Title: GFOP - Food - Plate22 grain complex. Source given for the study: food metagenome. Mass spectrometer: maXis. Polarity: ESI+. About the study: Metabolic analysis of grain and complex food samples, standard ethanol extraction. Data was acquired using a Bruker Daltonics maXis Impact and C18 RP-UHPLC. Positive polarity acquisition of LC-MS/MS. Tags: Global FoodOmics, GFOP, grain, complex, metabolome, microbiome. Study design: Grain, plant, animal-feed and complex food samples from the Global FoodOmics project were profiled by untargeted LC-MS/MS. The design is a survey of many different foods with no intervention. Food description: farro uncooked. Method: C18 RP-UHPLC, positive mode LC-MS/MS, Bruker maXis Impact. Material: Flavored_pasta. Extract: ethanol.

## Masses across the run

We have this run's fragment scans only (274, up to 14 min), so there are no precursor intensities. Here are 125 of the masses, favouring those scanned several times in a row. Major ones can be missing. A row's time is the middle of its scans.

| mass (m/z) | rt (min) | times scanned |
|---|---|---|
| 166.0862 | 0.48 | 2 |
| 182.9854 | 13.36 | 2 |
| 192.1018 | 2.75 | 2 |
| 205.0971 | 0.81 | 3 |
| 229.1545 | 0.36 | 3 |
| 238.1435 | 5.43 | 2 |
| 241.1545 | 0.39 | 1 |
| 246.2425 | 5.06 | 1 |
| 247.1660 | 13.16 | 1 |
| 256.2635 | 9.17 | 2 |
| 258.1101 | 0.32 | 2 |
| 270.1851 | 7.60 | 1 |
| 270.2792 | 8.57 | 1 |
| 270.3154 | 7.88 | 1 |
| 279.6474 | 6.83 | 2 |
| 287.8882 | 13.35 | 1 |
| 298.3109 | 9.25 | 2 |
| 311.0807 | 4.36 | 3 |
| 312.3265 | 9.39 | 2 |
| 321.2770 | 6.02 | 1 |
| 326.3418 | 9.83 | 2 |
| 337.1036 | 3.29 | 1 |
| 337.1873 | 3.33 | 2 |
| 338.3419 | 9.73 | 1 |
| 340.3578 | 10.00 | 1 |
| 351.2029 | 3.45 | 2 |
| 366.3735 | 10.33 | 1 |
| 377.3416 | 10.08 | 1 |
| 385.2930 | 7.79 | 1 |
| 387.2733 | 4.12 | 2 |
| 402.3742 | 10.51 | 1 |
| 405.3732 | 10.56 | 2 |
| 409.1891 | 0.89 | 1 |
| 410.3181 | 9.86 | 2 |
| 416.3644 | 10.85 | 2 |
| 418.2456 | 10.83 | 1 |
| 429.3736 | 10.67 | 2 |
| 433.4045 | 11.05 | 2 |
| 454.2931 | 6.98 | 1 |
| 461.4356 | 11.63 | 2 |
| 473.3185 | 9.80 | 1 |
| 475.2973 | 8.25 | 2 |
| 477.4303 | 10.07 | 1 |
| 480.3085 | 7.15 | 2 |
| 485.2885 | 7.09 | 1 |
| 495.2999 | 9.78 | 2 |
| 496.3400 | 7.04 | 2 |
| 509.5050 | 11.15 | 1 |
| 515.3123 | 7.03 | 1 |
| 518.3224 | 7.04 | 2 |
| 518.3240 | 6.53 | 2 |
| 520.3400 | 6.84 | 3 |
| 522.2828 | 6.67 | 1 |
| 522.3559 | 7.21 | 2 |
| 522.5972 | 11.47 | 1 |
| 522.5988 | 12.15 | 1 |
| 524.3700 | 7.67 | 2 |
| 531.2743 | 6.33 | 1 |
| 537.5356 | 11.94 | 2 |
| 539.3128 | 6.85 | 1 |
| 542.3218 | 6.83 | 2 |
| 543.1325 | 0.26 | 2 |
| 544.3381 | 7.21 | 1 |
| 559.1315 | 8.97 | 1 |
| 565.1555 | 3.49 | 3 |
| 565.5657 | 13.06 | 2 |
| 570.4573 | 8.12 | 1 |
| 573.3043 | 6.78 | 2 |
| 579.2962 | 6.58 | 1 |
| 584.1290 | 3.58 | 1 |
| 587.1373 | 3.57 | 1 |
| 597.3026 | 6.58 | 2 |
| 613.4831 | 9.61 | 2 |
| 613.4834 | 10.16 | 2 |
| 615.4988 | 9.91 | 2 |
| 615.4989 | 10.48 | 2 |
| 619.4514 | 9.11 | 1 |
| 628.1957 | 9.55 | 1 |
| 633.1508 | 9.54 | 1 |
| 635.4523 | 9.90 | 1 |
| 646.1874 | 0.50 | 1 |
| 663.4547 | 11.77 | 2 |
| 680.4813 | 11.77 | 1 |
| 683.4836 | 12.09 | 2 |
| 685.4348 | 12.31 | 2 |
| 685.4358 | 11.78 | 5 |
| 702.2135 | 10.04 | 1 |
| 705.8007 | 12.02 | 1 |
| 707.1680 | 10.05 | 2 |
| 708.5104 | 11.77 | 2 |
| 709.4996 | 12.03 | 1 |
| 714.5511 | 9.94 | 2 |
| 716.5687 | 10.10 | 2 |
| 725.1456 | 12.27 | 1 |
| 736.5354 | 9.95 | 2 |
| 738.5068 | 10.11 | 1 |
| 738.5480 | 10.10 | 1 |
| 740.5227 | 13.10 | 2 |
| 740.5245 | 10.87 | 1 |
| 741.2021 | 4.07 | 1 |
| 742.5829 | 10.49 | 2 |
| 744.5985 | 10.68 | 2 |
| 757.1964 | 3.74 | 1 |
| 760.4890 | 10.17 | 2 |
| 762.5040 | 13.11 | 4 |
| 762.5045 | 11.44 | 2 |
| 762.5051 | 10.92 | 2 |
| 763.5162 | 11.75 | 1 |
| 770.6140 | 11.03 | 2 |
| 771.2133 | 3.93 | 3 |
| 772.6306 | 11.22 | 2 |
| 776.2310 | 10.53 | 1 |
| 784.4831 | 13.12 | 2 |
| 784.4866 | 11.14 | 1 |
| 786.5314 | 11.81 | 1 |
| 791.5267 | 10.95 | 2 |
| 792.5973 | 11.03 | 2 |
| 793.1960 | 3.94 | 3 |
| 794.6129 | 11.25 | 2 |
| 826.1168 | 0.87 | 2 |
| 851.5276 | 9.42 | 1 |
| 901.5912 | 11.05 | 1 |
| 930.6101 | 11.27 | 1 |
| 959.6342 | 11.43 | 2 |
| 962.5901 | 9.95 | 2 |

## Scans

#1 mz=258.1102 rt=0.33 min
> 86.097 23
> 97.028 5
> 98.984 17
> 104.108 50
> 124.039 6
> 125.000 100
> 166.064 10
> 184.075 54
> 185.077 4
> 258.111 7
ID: Putatively Glycero-3-phosphocholine (C8H20NO6P, [M+H]+): C[N+](C)(C)CCOP(=O)([O-])OCC(O)CO Could also be LPE O-3:0 (CCCOCC(O)COP(=O)(O)OCCN). Belongs to Lipids and lipid-like molecules > Glycerophospholipids.
Annotated peaks: 86.097 C5H12N+; 98.984 H4O4P+; 104.108 C5H14NO+; 125.000 C2H6O4P+; 166.064 C5H13NO3P+ loss of C3H8O3; 184.075 C5H15NO4P+ loss of C3H6O2; 258.111 C8H21NO6P+ (precursor)

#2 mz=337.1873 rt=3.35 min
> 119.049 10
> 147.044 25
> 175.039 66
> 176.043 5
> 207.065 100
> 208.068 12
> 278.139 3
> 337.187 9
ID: Tentatively Sinapoylagmatine, COc1cc(C=CC(=O)NCCCCN=C(N)N)cc(OC)c1O (C16H24N4O4, [M+H]+). Confidence 0.66. Class: Cinnamic acids and derivatives.
Candidates for C16H24N4O4 [M+H]+, with the chance of each: 0.66 Sinapoylagmatine, COc1cc(C=CC(=O)NCCCCN=C(N)N)cc(OC)c1O; 0.34 other
Annotated peaks: 119.049 C8H7O+; 147.044 C9H7O2+; 175.039 C10H7O3+; 207.065 C11H11O4+; 337.187 C16H25N4O4+ (precursor)

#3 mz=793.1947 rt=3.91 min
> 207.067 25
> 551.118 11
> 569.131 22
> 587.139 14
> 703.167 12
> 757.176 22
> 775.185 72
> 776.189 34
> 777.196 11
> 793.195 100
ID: Tentatively COc1cc(C=CC(=O)OC2C(c3c(O)c(C4OC(CO)C(O)C(O)C4O)c4oc(-c5ccc(O)cc5)cc(=O)c4c3O)OCC(O)C2O)cc(OC)c1O or a related isomer (C37H38O18, [M+Na]+). Confidence 0.52. Class: Flavonoids.
Annotated peaks: 775.185 C37H36NaO17+ loss of H2O; 793.195 C37H38NaO18+ (precursor)

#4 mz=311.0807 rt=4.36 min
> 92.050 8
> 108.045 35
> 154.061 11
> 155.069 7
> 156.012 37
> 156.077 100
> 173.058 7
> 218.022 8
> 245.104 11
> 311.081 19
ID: [M+H]+ of C12H14N4O4S, probably Sulfadimethoxine, COc1cc(NS(=O)(=O)c2ccc(N)cc2)nc(OC)n1. Confidence 0.79. Class: Benzene and substituted derivatives.
Candidates for C12H14N4O4S [M+H]+, with the chance of each: 0.79 Sulfadimethoxine, COc1cc(NS(=O)(=O)c2ccc(N)cc2)nc(OC)n1; 0.09 sulphamoprine, COc1cc(OC)nc(NS(=O)(=O)c2ccc(N)cc2)n1; 0.05 Sulfadoxine, COc1ncnc(NS(=O)(=O)c2ccc(N)cc2)c1OC; 0.07 other
Annotated peaks: 92.050 C6H6N+ (piece *c1ccc(N)cc1); 108.045 C6H6NO+; 154.061 C6H8N3O2+ (piece *Nc1cc(OC)nc(OC)n1); 156.012 C6H6NO2S+ (piece *S(=O)(=O)c1ccc(N)cc1); 156.077 C6H10N3O2+ (piece *Nc1cc(OC)nc(OC)n1); 245.104 C12H13N4O2+ loss of H2O2S; 311.081 C12H15N4O4S+ (precursor)

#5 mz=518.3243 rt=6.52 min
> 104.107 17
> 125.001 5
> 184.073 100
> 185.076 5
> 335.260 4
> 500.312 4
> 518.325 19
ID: [M+H]+ of LPC 18:3, C26H48NO7P (rule-based lipid annotation).
Annotated peaks: 104.107 C5H14NO+; 125.001 C2H6O4P+; 184.073 C5H15NO4P+; 518.325 C26H49NO7P+ (precursor)

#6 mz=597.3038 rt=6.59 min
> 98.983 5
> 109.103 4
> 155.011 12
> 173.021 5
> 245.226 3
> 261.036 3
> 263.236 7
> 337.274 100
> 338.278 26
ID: A weak lead: LPI 18:2, C27H49O12P, [M+H]+. Confidence 0.67.
Annotated peaks: 155.011 C3H8O5P+; 173.021 C3H10O6P+; 337.274 C21H37O3+

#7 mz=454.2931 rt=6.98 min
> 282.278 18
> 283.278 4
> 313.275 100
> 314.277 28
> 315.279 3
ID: lysophosphatidylethanolamine; LPE 16:0; C21H44NO7P; [M+H]+.
Annotated peaks: 313.275 C19H37O3+

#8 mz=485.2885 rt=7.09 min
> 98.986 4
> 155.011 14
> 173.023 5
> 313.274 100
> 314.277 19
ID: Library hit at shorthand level: LPG 16:0 | C22H45O9P | [M+H]+. Class: lysophosphatidylglycerol.
Annotated peaks: 155.011 C3H8O5P+; 313.274 C19H37O3+

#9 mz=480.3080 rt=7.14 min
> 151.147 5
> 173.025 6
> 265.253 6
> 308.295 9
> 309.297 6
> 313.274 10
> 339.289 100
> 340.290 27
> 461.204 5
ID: Level 3: LPE 18:1 | C23H46NO7P | [M+H]+. Double-bond position and branching are not determined.
Annotated peaks: 265.253 C18H33O+; 308.295 C20H38NO+; 313.274 C19H37O3+; 339.289 C21H39O3+

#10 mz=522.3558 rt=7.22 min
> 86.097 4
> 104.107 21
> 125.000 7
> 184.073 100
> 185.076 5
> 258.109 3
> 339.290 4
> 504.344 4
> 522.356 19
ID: LPC 18:1, C26H52NO7P, [M+H]+; lysophosphatidylcholine by its class-specific fragments.
Annotated peaks: 104.107 C5H14NO+; 125.000 C2H6O4P+; 184.073 C5H15NO4P+; 339.290 C21H39O3+; 522.356 C26H53NO7P+ (precursor)

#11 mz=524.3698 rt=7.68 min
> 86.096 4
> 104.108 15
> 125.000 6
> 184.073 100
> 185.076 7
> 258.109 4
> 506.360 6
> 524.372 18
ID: lysophosphatidylcholine; LPC 18:0; C26H54NO7P; [M+H]+.
Annotated peaks: 104.108 C5H14NO+; 125.000 C2H6O4P+; 184.073 C5H15NO4P+; 524.372 C26H55NO7P+ (precursor)

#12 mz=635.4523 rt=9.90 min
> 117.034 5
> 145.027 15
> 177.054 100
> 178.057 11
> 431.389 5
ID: Tentatively COc1cc(C=CC(=O)OCCCCCCCCCCCCCCCCCCCCCCCC(=O)OCC(O)CO)ccc1O or a related isomer (C37H62O8, [M+H]+). Confidence 0.52. Class: Cinnamic acids and derivatives.
Candidates for C37H62O8 [M+H]+, with the chance of each: 0.24 COc1cc(C=CC(=O)OCCCCCCCCCCCCCCCCCCCCCCCC(=O)OCC(O)CO)ccc1O; 0.03 COc1cc(C=CC(=O)OCC(O)COC(=O)CCCCCCCCCCCCCCCCCCCCCCCO)ccc1O (in silico); 0.73 other
Annotated peaks: 117.034 C8H5O+; 177.054 C10H9O3+; 431.389 C29H51O2+

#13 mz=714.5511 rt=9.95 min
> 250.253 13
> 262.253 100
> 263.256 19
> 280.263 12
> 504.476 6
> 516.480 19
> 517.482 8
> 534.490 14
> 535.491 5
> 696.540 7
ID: A weak lead: HexCer 34:2;O3, C40H75NO9, [M+H]+. Confidence 0.53.
Annotated peaks: 250.253 C17H32N+; 262.253 C18H32N+; 280.263 C18H34NO+; 516.480 C34H62NO2+; 534.490 C34H64NO3+

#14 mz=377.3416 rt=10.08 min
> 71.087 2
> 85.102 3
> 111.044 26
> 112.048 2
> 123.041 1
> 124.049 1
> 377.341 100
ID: Likely 5-Nonadecylresorcinol, CCCCCCCCCCCCCCCCCCCc1cc(O)cc(O)c1 or a close isomer (C25H44O2, [M+H]+). Confidence 0.75. Class: Phenols.
Annotated peaks: 85.102 C6H13+; 111.044 C6H7O2+; 377.341 C25H45O2+ (precursor)

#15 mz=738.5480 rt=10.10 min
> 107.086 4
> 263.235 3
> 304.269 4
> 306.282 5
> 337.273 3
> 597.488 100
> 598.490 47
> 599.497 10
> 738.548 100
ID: Lipid HexCer 34:1;O3 (C40H77NO9, [M+Na]+); chains and positions are not fixed. This ion alone may not settle the call. Confidence 0.92.

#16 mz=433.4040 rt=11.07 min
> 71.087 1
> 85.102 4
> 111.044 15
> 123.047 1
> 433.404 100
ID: Tentatively 5-Tricosyl-1,3-benzenediol, CCCCCCCCCCCCCCCCCCCCCCCc1cc(O)cc(O)c1 or a related isomer (C29H52O2, [M+H]+). Confidence 0.58. Class: Phenols. This scan alone may not settle the call.
Annotated peaks: 85.102 C6H13+; 111.044 C6H7O2+; 433.404 C29H53O2+ (precursor)

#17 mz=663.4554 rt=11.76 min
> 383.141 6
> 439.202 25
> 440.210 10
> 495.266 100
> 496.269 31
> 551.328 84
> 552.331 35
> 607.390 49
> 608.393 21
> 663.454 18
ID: Putatively Tris(2,4-di-tert-butylphenyl)phosphate (C42H63O4P, [M+H]+): CC(C)(C)c1ccc(OP(=O)(Oc2ccc(C(C)(C)C)cc2C(C)(C)C)Oc2ccc(C(C)(C)C)cc2C(C)(C)C)c(C(C)(C)C)c1. Class: Organic phosphoric acids and derivatives.
Annotated peaks: 383.141 C22H24O4P+; 495.266 C30H40O4P+; 551.328 C34H48O4P+; 663.454 C42H64O4P+ (precursor)

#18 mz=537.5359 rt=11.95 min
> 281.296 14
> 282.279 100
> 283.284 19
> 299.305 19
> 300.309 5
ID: Tentatively N-[2-(hexadecanoylamino)ethyl]hexadecanamide, CCCCCCCCCCCCCCCC(=O)NCCNC(=O)CCCCCCCCCCCCCCC or a related isomer (C34H68N2O2, [M+H]+). Confidence 0.68. Class: Fatty Acyls.
Annotated peaks: 281.296 C18H37N2+; 282.279 C18H36NO+

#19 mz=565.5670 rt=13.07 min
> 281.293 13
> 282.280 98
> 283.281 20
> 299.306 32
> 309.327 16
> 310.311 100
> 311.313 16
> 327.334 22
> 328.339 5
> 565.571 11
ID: Likely N-[2-(hexadecanoylamino)ethyl]octadecanamide, CCCCCCCCCCCCCCCCCC(=O)NCCNC(=O)CCCCCCCCCCCCCCC or a close isomer (C36H72N2O2, [M+H]+). Confidence 0.73. Class: Fatty Acyls.
Annotated peaks: 282.280 C18H36NO+; 299.306 C18H39N2O+; 309.327 C20H41N2+; 310.311 C20H40NO+; 565.571 C36H73N2O2+ (precursor)

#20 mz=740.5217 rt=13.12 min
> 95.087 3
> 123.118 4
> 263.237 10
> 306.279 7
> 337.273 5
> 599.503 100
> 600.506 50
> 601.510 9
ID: Fragments are those of a phosphatidylethanolamine. Mass fits PE 36:4, C41H74NO8P, as [M+H]+.
Annotated peaks: 263.237 C18H31O+; 599.503 C39H67O4+

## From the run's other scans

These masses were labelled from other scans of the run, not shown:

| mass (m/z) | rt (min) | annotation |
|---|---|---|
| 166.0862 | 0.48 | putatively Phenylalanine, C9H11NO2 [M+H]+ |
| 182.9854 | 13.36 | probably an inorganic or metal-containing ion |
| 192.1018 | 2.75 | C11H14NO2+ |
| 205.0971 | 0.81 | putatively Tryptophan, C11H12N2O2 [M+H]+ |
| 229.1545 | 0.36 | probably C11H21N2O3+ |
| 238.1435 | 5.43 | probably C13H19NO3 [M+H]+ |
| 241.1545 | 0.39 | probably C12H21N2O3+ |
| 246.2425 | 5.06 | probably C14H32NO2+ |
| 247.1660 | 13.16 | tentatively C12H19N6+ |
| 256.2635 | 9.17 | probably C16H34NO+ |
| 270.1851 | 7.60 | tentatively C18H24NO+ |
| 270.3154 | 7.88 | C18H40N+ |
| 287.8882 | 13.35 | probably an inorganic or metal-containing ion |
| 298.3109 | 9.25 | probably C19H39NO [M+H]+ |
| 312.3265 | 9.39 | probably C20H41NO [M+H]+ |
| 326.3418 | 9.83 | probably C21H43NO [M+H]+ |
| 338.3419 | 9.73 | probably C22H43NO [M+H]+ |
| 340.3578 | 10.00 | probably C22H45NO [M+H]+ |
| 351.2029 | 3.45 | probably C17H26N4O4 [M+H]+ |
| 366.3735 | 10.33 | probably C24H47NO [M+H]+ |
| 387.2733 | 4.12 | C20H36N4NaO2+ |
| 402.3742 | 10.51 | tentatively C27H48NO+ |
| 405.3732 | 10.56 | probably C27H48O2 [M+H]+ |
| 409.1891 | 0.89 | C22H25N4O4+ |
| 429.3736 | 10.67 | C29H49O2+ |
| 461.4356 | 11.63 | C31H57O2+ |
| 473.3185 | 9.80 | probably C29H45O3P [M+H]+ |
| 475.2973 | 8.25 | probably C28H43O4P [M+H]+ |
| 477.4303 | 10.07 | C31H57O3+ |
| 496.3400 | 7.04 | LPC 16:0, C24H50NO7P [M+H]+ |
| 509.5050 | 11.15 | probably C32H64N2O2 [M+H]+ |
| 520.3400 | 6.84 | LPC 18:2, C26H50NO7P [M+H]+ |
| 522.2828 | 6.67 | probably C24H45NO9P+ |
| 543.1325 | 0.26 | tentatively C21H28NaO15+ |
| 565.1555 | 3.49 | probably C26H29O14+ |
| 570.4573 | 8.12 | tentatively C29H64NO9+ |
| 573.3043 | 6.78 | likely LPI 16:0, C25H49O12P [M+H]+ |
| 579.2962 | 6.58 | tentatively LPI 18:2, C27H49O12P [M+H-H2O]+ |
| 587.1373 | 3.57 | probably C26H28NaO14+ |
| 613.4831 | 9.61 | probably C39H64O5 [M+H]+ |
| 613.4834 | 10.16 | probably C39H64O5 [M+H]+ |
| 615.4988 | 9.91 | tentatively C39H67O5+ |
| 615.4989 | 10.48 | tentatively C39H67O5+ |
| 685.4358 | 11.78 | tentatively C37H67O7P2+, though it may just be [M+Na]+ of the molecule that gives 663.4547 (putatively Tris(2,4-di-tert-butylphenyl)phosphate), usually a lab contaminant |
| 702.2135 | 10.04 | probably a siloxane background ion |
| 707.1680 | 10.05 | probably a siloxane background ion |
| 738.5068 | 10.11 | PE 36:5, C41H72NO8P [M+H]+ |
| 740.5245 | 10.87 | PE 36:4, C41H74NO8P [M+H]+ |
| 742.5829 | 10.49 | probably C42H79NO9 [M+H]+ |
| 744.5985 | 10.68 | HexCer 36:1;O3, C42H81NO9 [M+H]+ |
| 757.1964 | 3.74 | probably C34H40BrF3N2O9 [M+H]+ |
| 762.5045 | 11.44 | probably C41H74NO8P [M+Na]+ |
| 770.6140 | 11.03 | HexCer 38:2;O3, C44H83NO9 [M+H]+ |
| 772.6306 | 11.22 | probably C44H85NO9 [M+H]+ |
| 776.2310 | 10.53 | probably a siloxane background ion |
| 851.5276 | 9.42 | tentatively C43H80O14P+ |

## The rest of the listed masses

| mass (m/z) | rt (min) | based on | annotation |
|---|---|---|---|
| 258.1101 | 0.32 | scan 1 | putatively Glycero-3-phosphocholine or an isomer, C8H20NO6P [M+H]+ |
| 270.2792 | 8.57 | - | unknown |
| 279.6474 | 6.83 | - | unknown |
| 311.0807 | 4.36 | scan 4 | likely Sulfadimethoxine, C12H14N4O4S [M+H]+, often an added standard |
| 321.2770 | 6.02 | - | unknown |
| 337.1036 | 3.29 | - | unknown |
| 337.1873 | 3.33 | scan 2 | tentatively Sinapoylagmatine, C16H24N4O4 [M+H]+ |
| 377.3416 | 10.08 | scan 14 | likely 5-Nonadecylresorcinol or an isomer, C25H44O2 [M+H]+ |
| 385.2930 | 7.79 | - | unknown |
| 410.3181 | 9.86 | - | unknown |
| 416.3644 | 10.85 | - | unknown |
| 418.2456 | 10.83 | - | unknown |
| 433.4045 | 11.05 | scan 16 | tentatively 5-Tricosyl-1,3-benzenediol or an isomer, C29H52O2 [M+H]+ |
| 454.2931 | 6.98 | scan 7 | LPE 16:0, C21H44NO7P [M+H]+ |
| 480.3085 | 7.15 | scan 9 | LPE 18:1, C23H46NO7P [M+H]+ |
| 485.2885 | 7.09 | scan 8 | putatively LPG 16:0, C22H45O9P [M+H]+ |
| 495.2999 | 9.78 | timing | probably [M+Na]+ of the molecule that gives 473.3185 (C29H45O3P) |
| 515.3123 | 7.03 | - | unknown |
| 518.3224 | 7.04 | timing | probably [M+Na]+ of the molecule that gives 496.3400 (LPC 16:0) |
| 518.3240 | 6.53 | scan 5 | LPC 18:3, C26H48NO7P [M+H]+ |
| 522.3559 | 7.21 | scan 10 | LPC 18:1, C26H52NO7P [M+H]+ |
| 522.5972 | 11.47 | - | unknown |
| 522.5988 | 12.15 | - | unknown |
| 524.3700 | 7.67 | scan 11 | LPC 18:0, C26H54NO7P [M+H]+ |
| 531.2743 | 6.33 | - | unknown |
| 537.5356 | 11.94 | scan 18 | tentatively N-[2-(hexadecanoylamino)ethyl]hexadecanamide or an isomer, C34H68N2O2 [M+H]+, usually a lab contaminant |
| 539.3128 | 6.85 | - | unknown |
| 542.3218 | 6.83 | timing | probably [M+Na]+ of the molecule that gives 520.3400 (LPC 18:2) |
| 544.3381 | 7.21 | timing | probably [M+Na]+ of the molecule that gives 522.3559 (LPC 18:1) |
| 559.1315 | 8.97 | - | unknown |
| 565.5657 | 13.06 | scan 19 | likely N-[2-(hexadecanoylamino)ethyl]octadecanamide or an isomer, C36H72N2O2 [M+H]+, usually a lab contaminant |
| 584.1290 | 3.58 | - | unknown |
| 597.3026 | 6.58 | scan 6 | tentatively LPI 18:2, C27H49O12P [M+H]+ |
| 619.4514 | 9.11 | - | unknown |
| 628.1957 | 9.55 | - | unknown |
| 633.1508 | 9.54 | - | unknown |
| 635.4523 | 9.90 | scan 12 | tentatively COc1cc(C=CC(=O)OCCCCCCCCCCCCCCCCCCCCCCCC(=O)OCC(O)CO)ccc1O or an isomer, C37H62O8 [M+H]+ |
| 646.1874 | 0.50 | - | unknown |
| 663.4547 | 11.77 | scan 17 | putatively Tris(2,4-di-tert-butylphenyl)phosphate, C42H63O4P [M+H]+, usually a lab contaminant |
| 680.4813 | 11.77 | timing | probably [M+NH4]+ of the molecule that gives 663.4547 (putatively Tris(2,4-di-tert-butylphenyl)phosphate), usually a lab contaminant |
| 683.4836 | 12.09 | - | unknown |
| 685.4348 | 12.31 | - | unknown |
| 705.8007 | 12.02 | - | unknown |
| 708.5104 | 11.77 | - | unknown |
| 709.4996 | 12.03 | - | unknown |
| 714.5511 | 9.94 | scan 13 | tentatively HexCer 34:2;O3, C40H75NO9 [M+H]+ |
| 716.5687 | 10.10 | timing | probably [M+H]+ of the molecule that gives 738.5480 (likely HexCer 34:1;O3) |
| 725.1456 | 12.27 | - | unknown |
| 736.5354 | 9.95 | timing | probably [M+Na]+ of the molecule that gives 714.5511 (tentatively HexCer 34:2;O3) |
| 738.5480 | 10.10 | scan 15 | likely HexCer 34:1;O3, C40H77NO9 [M+Na]+ |
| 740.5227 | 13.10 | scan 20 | PE 36:4, C41H74NO8P [M+H]+ |
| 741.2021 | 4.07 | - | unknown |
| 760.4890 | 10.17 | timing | probably [M+Na]+ of the molecule that gives 738.5068 (PE 36:5) |
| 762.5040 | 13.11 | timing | probably [M+Na]+ of the molecule that gives 740.5227 (PE 36:4) |
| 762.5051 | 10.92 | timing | probably [M+Na]+ of the molecule that gives 740.5245 (PE 36:4) |
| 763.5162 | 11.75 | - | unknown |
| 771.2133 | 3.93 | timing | probably [M+H]+ of the molecule that gives 793.1960 (C37H38O18) |
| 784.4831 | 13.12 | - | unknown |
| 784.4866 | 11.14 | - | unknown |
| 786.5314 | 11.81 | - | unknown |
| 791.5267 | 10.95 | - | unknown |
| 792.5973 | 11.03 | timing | probably [M+Na]+ of the molecule that gives 770.6140 (HexCer 38:2;O3) |
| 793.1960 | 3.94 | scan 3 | tentatively COc1cc(C=CC(=O)OC2C(c3c(O)c(C4OC(CO)C(O)C(O)C4O)c4oc(-c5ccc(O)cc5)cc(=O)c4c3O)OCC(O)C2O)cc(OC)c1O or an isomer, C37H38O18 [M+Na]+ |
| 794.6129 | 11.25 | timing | probably [M+Na]+ of the molecule that gives 772.6306 (C44H85NO9) |
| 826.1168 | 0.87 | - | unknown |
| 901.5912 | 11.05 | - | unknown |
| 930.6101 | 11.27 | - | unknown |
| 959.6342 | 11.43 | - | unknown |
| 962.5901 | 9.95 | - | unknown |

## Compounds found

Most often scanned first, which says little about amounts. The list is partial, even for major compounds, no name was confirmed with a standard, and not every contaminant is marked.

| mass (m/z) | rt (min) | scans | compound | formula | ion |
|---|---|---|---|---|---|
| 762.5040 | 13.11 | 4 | PE 36:4 | C41H74NO8P | probably [M+Na]+ |
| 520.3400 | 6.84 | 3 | LPC 18:2 | C26H50NO7P | [M+H]+ |
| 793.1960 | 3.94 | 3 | tentatively COc1cc(C=CC(=O)OC2C(c3c(O)c(C4OC(CO)C(O)C(O)C4O)c4oc(-c5ccc(O)cc5)cc(=O)c4c3O)OCC(O)C2O)cc(OC)c1O or an isomer | C37H38O18 | [M+Na]+ |
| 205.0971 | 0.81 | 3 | putatively Tryptophan | C11H12N2O2 | [M+H]+ |
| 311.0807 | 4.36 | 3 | likely Sulfadimethoxine, often an added standard | C12H14N4O4S | [M+H]+ |
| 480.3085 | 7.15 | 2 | LPE 18:1 | C23H46NO7P | [M+H]+ |
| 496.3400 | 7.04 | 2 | LPC 16:0 | C24H50NO7P | [M+H]+ |
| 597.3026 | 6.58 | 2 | tentatively LPI 18:2 | C27H49O12P | [M+H]+ |
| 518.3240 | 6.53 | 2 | LPC 18:3 | C26H48NO7P | [M+H]+ |
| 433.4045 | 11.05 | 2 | tentatively 5-Tricosyl-1,3-benzenediol or an isomer | C29H52O2 | [M+H]+ |
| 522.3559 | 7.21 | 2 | LPC 18:1 | C26H52NO7P | [M+H]+ |
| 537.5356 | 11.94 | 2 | tentatively N-[2-(hexadecanoylamino)ethyl]hexadecanamide or an isomer, usually a lab contaminant | C34H68N2O2 | [M+H]+ |
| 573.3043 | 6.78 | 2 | likely LPI 16:0 | C25H49O12P | [M+H]+ |
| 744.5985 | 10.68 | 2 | HexCer 36:1;O3 | C42H81NO9 | [M+H]+ |
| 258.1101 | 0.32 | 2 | putatively Glycero-3-phosphocholine or an isomer | C8H20NO6P | [M+H]+ |
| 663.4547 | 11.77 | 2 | putatively Tris(2,4-di-tert-butylphenyl)phosphate, usually a lab contaminant | C42H63O4P | [M+H]+ |
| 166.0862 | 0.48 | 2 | putatively Phenylalanine | C9H11NO2 | [M+H]+ |
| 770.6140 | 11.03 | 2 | HexCer 38:2;O3 | C44H83NO9 | [M+H]+ |
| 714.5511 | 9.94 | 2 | tentatively HexCer 34:2;O3 | C40H75NO9 | [M+H]+ |
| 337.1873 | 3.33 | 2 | tentatively Sinapoylagmatine | C16H24N4O4 | [M+H]+ |
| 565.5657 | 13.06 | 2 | likely N-[2-(hexadecanoylamino)ethyl]octadecanamide or an isomer, usually a lab contaminant | C36H72N2O2 | [M+H]+ |
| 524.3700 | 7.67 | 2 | LPC 18:0 | C26H54NO7P | [M+H]+ |
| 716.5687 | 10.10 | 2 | likely HexCer 34:1;O3 | C40H77NO9 | probably [M+H]+ |
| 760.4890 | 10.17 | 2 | PE 36:5 | C41H72NO8P | probably [M+Na]+ |
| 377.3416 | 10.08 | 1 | likely 5-Nonadecylresorcinol or an isomer | C25H44O2 | [M+H]+ |
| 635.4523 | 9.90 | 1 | tentatively COc1cc(C=CC(=O)OCCCCCCCCCCCCCCCCCCCCCCCC(=O)OCC(O)CO)ccc1O or an isomer | C37H62O8 | [M+H]+ |
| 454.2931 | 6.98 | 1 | LPE 16:0 | C21H44NO7P | [M+H]+ |
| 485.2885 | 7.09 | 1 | putatively LPG 16:0 | C22H45O9P | [M+H]+ |